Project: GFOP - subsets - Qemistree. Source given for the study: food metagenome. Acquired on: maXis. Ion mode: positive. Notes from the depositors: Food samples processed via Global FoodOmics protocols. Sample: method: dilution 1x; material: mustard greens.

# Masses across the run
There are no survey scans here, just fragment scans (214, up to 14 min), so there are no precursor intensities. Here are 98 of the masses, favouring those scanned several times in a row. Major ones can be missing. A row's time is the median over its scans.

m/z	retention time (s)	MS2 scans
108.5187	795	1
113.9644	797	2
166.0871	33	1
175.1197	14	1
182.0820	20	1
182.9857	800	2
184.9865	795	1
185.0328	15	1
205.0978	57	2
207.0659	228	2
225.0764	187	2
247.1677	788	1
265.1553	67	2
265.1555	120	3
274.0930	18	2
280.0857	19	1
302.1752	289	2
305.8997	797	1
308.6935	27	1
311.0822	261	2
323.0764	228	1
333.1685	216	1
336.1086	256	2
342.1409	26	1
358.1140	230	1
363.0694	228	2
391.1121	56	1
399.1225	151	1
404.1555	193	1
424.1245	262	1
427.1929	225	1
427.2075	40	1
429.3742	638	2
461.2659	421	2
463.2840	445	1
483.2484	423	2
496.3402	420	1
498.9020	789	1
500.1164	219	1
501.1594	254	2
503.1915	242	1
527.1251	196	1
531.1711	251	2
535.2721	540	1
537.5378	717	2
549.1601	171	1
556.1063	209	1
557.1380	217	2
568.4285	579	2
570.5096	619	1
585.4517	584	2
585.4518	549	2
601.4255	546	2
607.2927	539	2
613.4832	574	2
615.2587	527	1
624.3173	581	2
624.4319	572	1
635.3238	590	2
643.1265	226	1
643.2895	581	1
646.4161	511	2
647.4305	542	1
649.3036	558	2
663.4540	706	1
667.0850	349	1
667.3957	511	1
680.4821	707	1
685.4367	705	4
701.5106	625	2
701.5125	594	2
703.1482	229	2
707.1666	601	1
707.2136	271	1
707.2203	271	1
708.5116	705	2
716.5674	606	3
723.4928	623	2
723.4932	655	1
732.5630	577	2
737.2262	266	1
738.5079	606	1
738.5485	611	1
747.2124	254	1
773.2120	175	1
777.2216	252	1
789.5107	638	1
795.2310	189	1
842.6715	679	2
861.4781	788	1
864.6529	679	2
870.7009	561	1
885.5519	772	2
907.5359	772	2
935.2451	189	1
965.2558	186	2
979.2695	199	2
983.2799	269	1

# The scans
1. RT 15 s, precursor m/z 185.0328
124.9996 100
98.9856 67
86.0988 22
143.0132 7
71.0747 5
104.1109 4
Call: Tentatively Glutamine, NC(=O)CCC(N)C(=O)O (C5H10N2O3, [M+K]+). This ion alone may not settle the call.
Peak assignments:
  124.9996 C4H6KO2+ (loss of CH4N2O)
  98.9856 C2H4KO2+ (loss of C3H6N2O)

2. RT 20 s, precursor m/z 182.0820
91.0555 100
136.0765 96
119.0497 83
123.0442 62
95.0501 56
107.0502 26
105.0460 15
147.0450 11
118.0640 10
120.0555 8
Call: [M+H]+ of Tyrosine (C9H11NO3); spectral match. NC(Cc1ccc(O)cc1)C(=O)O.
Peak assignments:
  147.0450 C9H7O2+ (loss of H2O + NH3)
  136.0765 C8H10NO+ tyrosine immonium
  123.0442 C7H7O2+ (loss of C2H5NO)
  119.0497 C8H7O+ (loss of CH5NO2)
  107.0502 C7H7O+ hydroxybenzyl
  95.0501 C6H7O+ (*c1ccc(O)cc1)
  91.0555 C7H7+ benzyl/tropylium

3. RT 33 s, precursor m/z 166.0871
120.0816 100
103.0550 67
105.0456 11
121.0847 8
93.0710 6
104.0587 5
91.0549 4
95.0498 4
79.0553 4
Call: C9H11NO2, seen as [M+H]+. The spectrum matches Phenylalanine, NC(Cc1ccccc1)C(=O)O (MSI level 2).
Peak assignments:
  120.0816 C8H10N+ phenylalanine immonium
  103.0550 C8H7+ (loss of CH5NO2)
  95.0498 C6H7O+ (loss of C3H5NO)
  93.0710 C7H9+ (*Cc1ccccc1)
  91.0549 C7H7+ benzyl/tropylium
  79.0553 C6H7+ (*c1ccccc1)

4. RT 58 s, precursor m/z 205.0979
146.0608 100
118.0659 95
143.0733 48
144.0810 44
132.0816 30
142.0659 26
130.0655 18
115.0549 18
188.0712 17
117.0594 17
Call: Neutral formula C11H12N2O2 ([M+H]+); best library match Tryptophan, SMILES NC(Cc1c[nH]c2ccccc12)C(=O)O.
Peak assignments:
  188.0712 C11H10NO2+ (loss of NH3)
  146.0608 C9H8NO+ (loss of C2H5NO)
  144.0810 C10H10N+ (loss of CH3NO2)
  143.0733 C10H9N+•
  142.0659 C10H8N+ (loss of CH5NO2)
  132.0816 C9H10N+ (*Cc1c[nH]c2ccccc12)
  130.0655 C9H8N+ indolylmethyl (quinolinium)
  118.0659 C8H8N+ (*c1c[nH]c2ccccc12)
  115.0549 C9H7+ (loss of C2H6N2O2)

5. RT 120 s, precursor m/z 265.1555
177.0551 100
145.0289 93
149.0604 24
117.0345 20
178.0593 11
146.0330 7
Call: Putatively Feruloylputrescine (C14H20N2O3, [M+H]+): COc1cc(C=CC(=O)NCCCCN)ccc1O.
Peak assignments:
  177.0551 C10H9O3+ feruloyl acylium
  149.0604 C9H9O2+ (*C=Cc1ccc(O)c(OC)c1)
  145.0289 C9H5O2+
  117.0345 C8H5O+

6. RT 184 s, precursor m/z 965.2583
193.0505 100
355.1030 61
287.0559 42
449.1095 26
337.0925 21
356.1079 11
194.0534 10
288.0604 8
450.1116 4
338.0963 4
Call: [M+H]+ of C43H48O25; a weak lead is COc1cc(C=CC(=O)OC2C(OC3C(Oc4c(-c5ccc(O)cc5)oc5cc(OC6OC(CO)C(O)C(O)C6O)cc(O)c5c4=O)OC(CO)C(O)C3O)OC(CO)C(O)C2O)cc(O)c1O or something close to it. Class: Flavonoids.
Peak assignments:
  449.1095 C21H21O11+
  355.1030 C16H19O9+
  337.0925 C16H17O8+
  287.0559 C15H11O6+
  193.0505 C10H9O4+
Candidates for C43H48O25 [M+H]+, with the chance of each:
  COc1cc(C=CC(=O)OC2C(OC3C(Oc4c(-c5ccc(O)cc5)oc5cc(OC6OC(CO)C(O)C(O)C6O)cc(O)c5c4=O)OC(CO)C(O)C3O)OC(CO)C(O)C2O)cc(O)c1O: 0.15
  other: 0.85

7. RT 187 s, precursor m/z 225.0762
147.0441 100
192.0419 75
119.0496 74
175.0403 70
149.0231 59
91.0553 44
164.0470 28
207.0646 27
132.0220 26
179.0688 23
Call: C11H12O5, seen as [M+H]+. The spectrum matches Sinapic acid, COc1cc(C=CC(=O)O)cc(OC)c1O (MSI level 2).
Peak assignments:
  192.0419 C10H8O4+•
  175.0403 C10H7O3+
  164.0470 C9H8O3+•
  149.0231 C8H5O3+ (loss of C3H8O2)
  147.0441 C9H7O2+ coumaroyl acylium
  119.0496 C8H7O+
  91.0553 C7H7+ benzyl/tropylium

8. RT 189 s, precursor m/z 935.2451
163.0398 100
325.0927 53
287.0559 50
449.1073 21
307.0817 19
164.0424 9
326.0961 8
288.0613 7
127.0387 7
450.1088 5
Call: [M+H]+ of C42H46O24; a weak lead is O=C(C=Cc1ccc(O)c(O)c1)OC1C(OC2C(Oc3c(-c4ccc(O)cc4)oc4cc(OC5OC(CO)C(O)C(O)C5O)cc(O)c4c3=O)OC(CO)C(O)C2O)OC(CO)C(O)C1O or something close to it.
Peak assignments:
  325.0927 C15H17O8+
  307.0817 C15H15O7+
  287.0559 C15H11O6+
  163.0398 C9H7O3+
  127.0387 C6H7O3+
Candidates for C42H46O24 [M+H]+, with the chance of each:
  O=C(C=Cc1ccc(O)c(O)c1)OC1C(OC2C(Oc3c(-c4ccc(O)cc4)oc4cc(OC5OC(CO)C(O)C(O)C5O)cc(O)c4c3=O)OC(CO)C(O)C2O)OC(CO)C(O)C1O: 0.36
  O=C(C=Cc1ccc(O)c(O)c1)OC1C(O)C(CO)OC(OC2C(Oc3c(-c4ccc(O)cc4)oc4cc(OC5OC(CO)C(O)C(O)C5O)cc(O)c4c3=O)OC(CO)C(O)C2O)C1O: 0.06
  O=C(C=Cc1ccc(O)c(O)c1)OCC1OC(OC2C(Oc3c(-c4ccc(O)cc4)oc4cc(OC5OC(CO)C(O)C(O)C5O)cc(O)c4c3=O)OC(CO)C(O)C2O)C(O)C(O)C1O: 0.06
  O=C(C=Cc1ccc(O)c(O)c1)OCC1OC(Oc2c(-c3ccc(O)cc3)oc3cc(OC4OC(CO)C(O)C(O)C4O)cc(O)c3c2=O)C(OC2OC(CO)C(O)C(O)C2O)C(O)C1O: 0.06
  other: 0.46

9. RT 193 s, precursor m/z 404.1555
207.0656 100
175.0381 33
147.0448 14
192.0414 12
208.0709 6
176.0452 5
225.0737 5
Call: [M+NH4]+ of C17H22O10; a weak lead is Sinapic acid O-glucoside, COc1cc(C=CC(=O)O)cc(OC)c1OC1OC(CO)C(O)C(O)C1O or something close to it. Class: Organooxygen compounds. A better scan would help confirm this.
Peak assignments:
  207.0656 C11H11O4+
  147.0448 C9H7O2+
Candidates for C17H22O10 [M+NH4]+, with the chance of each:
  Sinapic acid O-glucoside, COc1cc(C=CC(=O)O)cc(OC)c1OC1OC(CO)C(O)C(O)C1O: 0.35
  Sinapoylhexoside, COc1cc(C=CC(=O)OC2OC(CO)C(O)C(O)C2O)cc(OC)c1O: 0.32
  other: 0.33

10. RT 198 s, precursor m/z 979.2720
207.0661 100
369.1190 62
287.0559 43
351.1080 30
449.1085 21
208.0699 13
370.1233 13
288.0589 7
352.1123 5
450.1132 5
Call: [M+H]+ of C44H50O25; a weak lead is COc1cc(C=CC(=O)OC2C(OC3C(Oc4c(-c5ccc(O)cc5)oc5cc(OC6OC(CO)C(O)C(O)C6O)cc(O)c5c4=O)OC(CO)C(O)C3O)OC(CO)C(O)C2O)cc(OC)c1O or something close to it. Class: Flavonoids.
Peak assignments:
  449.1085 C21H21O11+
  369.1190 C17H21O9+
  351.1080 C17H19O8+
  287.0559 C15H11O6+
  207.0661 C11H11O4+
Candidates for C44H50O25 [M+H]+, with the chance of each:
  COc1cc(C=CC(=O)OC2C(OC3C(Oc4c(-c5ccc(O)cc5)oc5cc(OC6OC(CO)C(O)C(O)C6O)cc(O)c5c4=O)OC(CO)C(O)C3O)OC(CO)C(O)C2O)cc(OC)c1O: 0.11
  COc1cc(C=CC(=O)OC2C(Oc3c(-c4ccc(O)cc4)oc4cc(OC5OC(CO)C(O)C(O)C5OC5OC(CO)C(O)C(O)C5O)cc(O)c4c3=O)OC(CO)C(O)C2O)cc(OC)c1O: 0.10
  COc1cc(C=CC(=O)OCC2OC(OC3C(Oc4c(-c5ccc(O)cc5)oc5cc(OC6OC(CO)C(O)C(O)C6O)cc(O)c5c4=O)OC(CO)C(O)C3O)C(O)C(O)C2O)cc(OC)c1O: 0.04
  other: 0.75

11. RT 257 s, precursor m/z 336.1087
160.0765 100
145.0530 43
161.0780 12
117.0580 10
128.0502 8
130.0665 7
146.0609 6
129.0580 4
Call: [M+H]+ of C16H17NO7; a weak lead is COn1cc(CC2(O)C(=O)OC3C(O)COC32O)c2ccccc21 or something close to it.
Peak assignments:
  160.0765 C10H10NO+
  146.0609 C9H8NO+
  145.0530 C9H7NO+•
  130.0665 C9H8N+
  128.0502 C9H6N+

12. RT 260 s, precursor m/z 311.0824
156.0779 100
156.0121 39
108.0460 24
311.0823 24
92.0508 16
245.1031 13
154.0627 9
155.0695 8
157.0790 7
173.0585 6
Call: [M+H]+ of C12H14N4O4S, probably Sulfadimethoxine, COc1cc(NS(=O)(=O)c2ccc(N)cc2)nc(OC)n1.
Peak assignments:
  311.0823 precursor
  156.0779 C6H10N3O2+ (*Nc1cc(OC)nc(OC)n1)
  156.0121 C6H6NO2S+ (*S(=O)(=O)c1ccc(N)cc1)
  154.0627 C6H8N3O2+ (*Nc1cc(OC)nc(OC)n1)
  92.0508 C6H6N+ (*c1ccc(N)cc1)
Candidates for C12H14N4O4S [M+H]+, with the chance of each:
  Sulfadimethoxine, COc1cc(NS(=O)(=O)c2ccc(N)cc2)nc(OC)n1: 0.79
  sulphamoprine, COc1cc(OC)nc(NS(=O)(=O)c2ccc(N)cc2)n1: 0.09
  Sulfadoxine, COc1ncnc(NS(=O)(=O)c2ccc(N)cc2)c1OC: 0.05
  other: 0.07

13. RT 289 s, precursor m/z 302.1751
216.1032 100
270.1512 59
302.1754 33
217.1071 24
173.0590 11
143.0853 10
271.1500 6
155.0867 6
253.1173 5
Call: Level 2: Spirotetramat BYI08330-enol | C18H23NO3 | [M+H]+ | C1(c2cc(C)ccc2C)=C(O)C2(CCC(OC)CC2)NC1=O.
Peak assignments:
  302.1754 precursor
  270.1512 C17H20NO2+ (loss of CH4O)
  216.1032 C13H14NO2+ (loss of C5H10O)
  155.0867 C12H11+
  143.0853 C11H11+

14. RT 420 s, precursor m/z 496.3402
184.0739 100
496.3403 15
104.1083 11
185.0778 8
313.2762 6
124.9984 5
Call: Lipid: LPC 16:0 (C24H50NO7P, [M+H]+).
Peak assignments:
  496.3403 precursor
  313.2762 C19H37O3+
  184.0739 C5H15NO4P+
  104.1083 C5H14NO+

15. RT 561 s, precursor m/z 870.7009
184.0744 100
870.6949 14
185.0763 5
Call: phosphatidylcholine; PC 42:2; C50H96NO8P; [M+H]+.
Peak assignments:
  870.6949 precursor
  184.0744 C5H15NO4P+

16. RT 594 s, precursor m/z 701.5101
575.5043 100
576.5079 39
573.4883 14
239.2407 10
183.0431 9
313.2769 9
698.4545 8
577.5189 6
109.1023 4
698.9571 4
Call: [M+H]+ of C39H73O8P; a weak lead is 1-palmitoyl-2-linoleoyl-glycero-3-phosphoethanol, CCCCCC=CCC=CCCCCCCCC(=O)OC(COC(=O)CCCCCCCCCCCCCCC)COP(=O)(O)OCC or something close to it.
Peak assignments:
  577.5189 C37H69O4+
  575.5043 C37H67O4+
  573.4883 C37H65O4+
  183.0431 C5H12O5P+
  109.1023 C8H13+

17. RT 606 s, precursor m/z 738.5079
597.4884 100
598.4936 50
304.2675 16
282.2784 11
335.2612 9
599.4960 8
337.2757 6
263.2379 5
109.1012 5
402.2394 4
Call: PE 36:5, C41H72NO8P, [M+H]+; phosphatidylethanolamine by its class-specific fragments.
Peak assignments:
  337.2757 C21H37O3+
  335.2612 C21H35O3+
  263.2379 C18H31O+
  109.1012 C8H13+

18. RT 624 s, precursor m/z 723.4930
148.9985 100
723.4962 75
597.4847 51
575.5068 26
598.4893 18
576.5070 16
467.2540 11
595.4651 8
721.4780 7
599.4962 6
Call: [M+Na]+ of C39H73O8P; a weak lead is CCCCCC=CCC=CCCCCCCCC(=O)OCC(COP(=O)(O)OCC)OC(=O)CCCCCCCCCCCCCCC or something close to it. Class: Glycerophospholipids.
Peak assignments:
  723.4962 precursor
  467.2540 C23H41NaO6P+
  148.9985 C2H7NaO4P+

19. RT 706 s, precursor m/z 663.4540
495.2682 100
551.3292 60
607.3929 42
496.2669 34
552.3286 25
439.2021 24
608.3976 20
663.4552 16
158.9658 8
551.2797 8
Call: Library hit: Tris(2,4-di-tert-butylphenyl)phosphate; C42H63O4P; [M+H]+; CC(C)(C)c1ccc(OP(=O)(Oc2ccc(C(C)(C)C)cc2C(C)(C)C)Oc2ccc(C(C)(C)C)cc2C(C)(C)C)c(C(C)(C)C)c1.
Peak assignments:
  663.4552 precursor
  607.3929 C38H56O4P+ (loss of C4H8)
  551.3292 C34H48O4P+
  495.2682 C30H40O4P+

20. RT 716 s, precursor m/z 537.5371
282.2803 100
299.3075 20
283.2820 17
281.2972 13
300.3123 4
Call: [M+H]+ of C34H68N2O2; a weak lead is N-[2-(hexadecanoylamino)ethyl]hexadecanamide, CCCCCCCCCCCCCCCC(=O)NCCNC(=O)CCCCCCCCCCCCCCC or something close to it.
Peak assignments:
  299.3075 C18H39N2O+
  282.2803 C18H36NO+
  281.2972 C18H37N2+

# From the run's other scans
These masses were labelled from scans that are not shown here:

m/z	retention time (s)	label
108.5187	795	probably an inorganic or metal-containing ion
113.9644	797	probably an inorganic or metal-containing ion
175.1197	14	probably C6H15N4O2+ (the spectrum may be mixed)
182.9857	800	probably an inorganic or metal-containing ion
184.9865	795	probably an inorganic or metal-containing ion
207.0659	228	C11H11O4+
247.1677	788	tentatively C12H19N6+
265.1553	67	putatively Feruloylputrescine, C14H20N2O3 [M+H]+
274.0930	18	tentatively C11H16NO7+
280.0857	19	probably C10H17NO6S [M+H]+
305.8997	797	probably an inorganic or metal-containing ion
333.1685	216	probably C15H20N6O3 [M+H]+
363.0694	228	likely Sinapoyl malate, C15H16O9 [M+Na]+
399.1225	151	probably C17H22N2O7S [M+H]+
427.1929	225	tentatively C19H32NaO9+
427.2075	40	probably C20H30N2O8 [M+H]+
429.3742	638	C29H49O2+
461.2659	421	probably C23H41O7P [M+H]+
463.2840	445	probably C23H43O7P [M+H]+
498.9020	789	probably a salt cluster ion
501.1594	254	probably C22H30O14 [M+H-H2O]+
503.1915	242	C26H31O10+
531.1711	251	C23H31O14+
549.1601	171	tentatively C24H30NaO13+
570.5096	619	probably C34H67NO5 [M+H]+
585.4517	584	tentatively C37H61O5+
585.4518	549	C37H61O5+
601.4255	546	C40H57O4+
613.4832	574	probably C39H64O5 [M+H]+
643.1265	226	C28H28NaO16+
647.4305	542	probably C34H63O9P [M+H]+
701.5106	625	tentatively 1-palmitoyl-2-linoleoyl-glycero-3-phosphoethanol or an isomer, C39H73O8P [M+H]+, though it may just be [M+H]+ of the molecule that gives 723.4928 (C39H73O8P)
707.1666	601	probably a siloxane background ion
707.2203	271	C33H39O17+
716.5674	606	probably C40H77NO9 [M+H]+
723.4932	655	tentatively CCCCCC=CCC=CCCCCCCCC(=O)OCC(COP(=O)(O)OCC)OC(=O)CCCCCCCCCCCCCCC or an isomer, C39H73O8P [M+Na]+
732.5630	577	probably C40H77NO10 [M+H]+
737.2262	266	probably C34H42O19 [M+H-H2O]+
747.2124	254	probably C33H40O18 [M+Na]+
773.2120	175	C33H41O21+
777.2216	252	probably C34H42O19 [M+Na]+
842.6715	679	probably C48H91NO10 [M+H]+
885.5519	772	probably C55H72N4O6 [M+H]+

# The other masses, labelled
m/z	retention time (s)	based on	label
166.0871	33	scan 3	putatively Phenylalanine, C9H11NO2 [M+H]+
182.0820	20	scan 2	putatively Tyrosine, C9H11NO3 [M+H]+
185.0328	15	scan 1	tentatively Glutamine, C5H10N2O3 [M+K]+
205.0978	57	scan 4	putatively Tryptophan, C11H12N2O2 [M+H]+
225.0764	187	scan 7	putatively Sinapic acid, C11H12O5 [M+H]+
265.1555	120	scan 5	putatively Feruloylputrescine, C14H20N2O3 [M+H]+
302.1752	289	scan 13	putatively Spirotetramat BYI08330-enol, C18H23NO3 [M+H]+
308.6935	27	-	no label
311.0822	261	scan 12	likely Sulfadimethoxine, C12H14N4O4S [M+H]+, often an added standard
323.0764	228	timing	probably [M+H-H2O]+ of the molecule that gives 363.0694 (likely Sinapoyl malate)
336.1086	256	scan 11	tentatively COn1cc(CC2(O)C(=O)OC3C(O)COC32O)c2ccccc21 or an isomer, C16H17NO7 [M+H]+
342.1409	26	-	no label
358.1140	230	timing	probably [M+NH4]+ of the molecule that gives 363.0694 (likely Sinapoyl malate)
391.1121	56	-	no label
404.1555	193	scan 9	tentatively Sinapic acid O-glucoside or an isomer, C17H22O10 [M+NH4]+
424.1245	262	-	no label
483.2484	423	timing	probably [M+Na]+ of the molecule that gives 461.2659 (C23H41O7P)
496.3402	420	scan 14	LPC 16:0, C24H50NO7P [M+H]+
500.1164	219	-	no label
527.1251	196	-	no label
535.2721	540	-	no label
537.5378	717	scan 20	tentatively N-[2-(hexadecanoylamino)ethyl]hexadecanamide or an isomer, C34H68N2O2 [M+H]+, usually a lab contaminant
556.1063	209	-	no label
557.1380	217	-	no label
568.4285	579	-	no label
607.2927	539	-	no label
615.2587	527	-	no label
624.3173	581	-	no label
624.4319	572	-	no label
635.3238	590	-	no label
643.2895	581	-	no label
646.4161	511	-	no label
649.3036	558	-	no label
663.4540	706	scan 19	putatively Tris(2,4-di-tert-butylphenyl)phosphate, C42H63O4P [M+H]+, usually a lab contaminant
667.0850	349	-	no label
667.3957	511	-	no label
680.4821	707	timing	probably [M+NH4]+ of the molecule that gives 663.4540 (putatively Tris(2,4-di-tert-butylphenyl)phosphate), usually a lab contaminant
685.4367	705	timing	probably [M+Na]+ of the molecule that gives 663.4540 (putatively Tris(2,4-di-tert-butylphenyl)phosphate), usually a lab contaminant
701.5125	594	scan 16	tentatively 1-palmitoyl-2-linoleoyl-glycero-3-phosphoethanol or an isomer, C39H73O8P [M+H]+
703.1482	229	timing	probably [2M+Na]+ of the molecule that gives 363.0694 (likely Sinapoyl malate)
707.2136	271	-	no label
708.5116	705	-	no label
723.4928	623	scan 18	tentatively CCCCCC=CCC=CCCCCCCCC(=O)OCC(COP(=O)(O)OCC)OC(=O)CCCCCCCCCCCCCCC or an isomer, C39H73O8P [M+Na]+
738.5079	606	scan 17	PE 36:5, C41H72NO8P [M+H]+
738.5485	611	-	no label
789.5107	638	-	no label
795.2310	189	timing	probably [2M+Na]+ of the molecule that gives 404.1555 (tentatively Sinapic acid O-glucoside or an isomer)
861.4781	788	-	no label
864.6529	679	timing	probably [M+Na]+ of the molecule that gives 842.6715 (C48H91NO10)
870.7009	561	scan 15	PC 42:2, C50H96NO8P [M+H]+
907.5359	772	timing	probably [M+Na]+ of the molecule that gives 885.5519 (C55H72N4O6)
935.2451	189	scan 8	tentatively O=C(C=Cc1ccc(O)c(O)c1)OC1C(OC2C(Oc3c(-c4ccc(O)cc4)oc4cc(OC5OC(CO)C(O)C(O)C5O)cc(O)c4c3=O)OC(CO)C(O)C2O)OC(CO)C(O)C1O or an isomer, C42H46O24 [M+H]+
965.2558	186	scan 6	tentatively COc1cc(C=CC(=O)OC2C(OC3C(Oc4c(-c5ccc(O)cc5)oc5cc(OC6OC(CO)C(O)C(O)C6O)cc(O)c5c4=O)OC(CO)C(O)C3O)OC(CO)C(O)C2O)cc(O)c1O or an isomer, C43H48O25 [M+H]+
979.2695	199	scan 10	tentatively COc1cc(C=CC(=O)OC2C(OC3C(Oc4c(-c5ccc(O)cc5)oc5cc(OC6OC(CO)C(O)C(O)C6O)cc(O)c5c4=O)OC(CO)C(O)C3O)OC(CO)C(O)C2O)cc(OC)c1O or an isomer, C44H50O25 [M+H]+
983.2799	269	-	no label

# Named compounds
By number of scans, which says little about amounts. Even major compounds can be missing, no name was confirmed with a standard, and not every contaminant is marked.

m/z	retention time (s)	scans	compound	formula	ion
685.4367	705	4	putatively Tris(2,4-di-tert-butylphenyl)phosphate, usually a lab contaminant	C42H63O4P	probably [M+Na]+
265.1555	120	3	putatively Feruloylputrescine	C14H20N2O3	[M+H]+
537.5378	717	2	tentatively N-[2-(hexadecanoylamino)ethyl]hexadecanamide or an isomer, usually a lab contaminant	C34H68N2O2	[M+H]+
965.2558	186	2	tentatively COc1cc(C=CC(=O)OC2C(OC3C(Oc4c(-c5ccc(O)cc5)oc5cc(OC6OC(CO)C(O)C(O)C6O)cc(O)c5c4=O)OC(CO)C(O)C3O)OC(CO)C(O)C2O)cc(O)c1O or an isomer	C43H48O25	[M+H]+
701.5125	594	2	tentatively 1-palmitoyl-2-linoleoyl-glycero-3-phosphoethanol or an isomer	C39H73O8P	[M+H]+
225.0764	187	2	putatively Sinapic acid	C11H12O5	[M+H]+
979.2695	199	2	tentatively COc1cc(C=CC(=O)OC2C(OC3C(Oc4c(-c5ccc(O)cc5)oc5cc(OC6OC(CO)C(O)C(O)C6O)cc(O)c5c4=O)OC(CO)C(O)C3O)OC(CO)C(O)C2O)cc(OC)c1O or an isomer	C44H50O25	[M+H]+
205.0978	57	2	putatively Tryptophan	C11H12N2O2	[M+H]+
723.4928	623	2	tentatively CCCCCC=CCC=CCCCCCCCC(=O)OCC(COP(=O)(O)OCC)OC(=O)CCCCCCCCCCCCCCC or an isomer	C39H73O8P	[M+Na]+
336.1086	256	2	tentatively COn1cc(CC2(O)C(=O)OC3C(O)COC32O)c2ccccc21 or an isomer	C16H17NO7	[M+H]+
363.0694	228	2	likely Sinapoyl malate	C15H16O9	[M+Na]+
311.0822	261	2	likely Sulfadimethoxine, often an added standard	C12H14N4O4S	[M+H]+
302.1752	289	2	putatively Spirotetramat BYI08330-enol	C18H23NO3	[M+H]+
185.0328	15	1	tentatively Glutamine	C5H10N2O3	[M+K]+
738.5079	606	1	PE 36:5	C41H72NO8P	[M+H]+
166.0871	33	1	putatively Phenylalanine	C9H11NO2	[M+H]+
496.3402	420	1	LPC 16:0	C24H50NO7P	[M+H]+
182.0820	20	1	putatively Tyrosine	C9H11NO3	[M+H]+
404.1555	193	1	tentatively Sinapic acid O-glucoside or an isomer	C17H22O10	[M+NH4]+
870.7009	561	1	PC 42:2	C50H96NO8P	[M+H]+
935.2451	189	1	tentatively O=C(C=Cc1ccc(O)c(O)c1)OC1C(OC2C(Oc3c(-c4ccc(O)cc4)oc4cc(OC5OC(CO)C(O)C(O)C5O)cc(O)c4c3=O)OC(CO)C(O)C2O)OC(CO)C(O)C1O or an isomer	C42H46O24	[M+H]+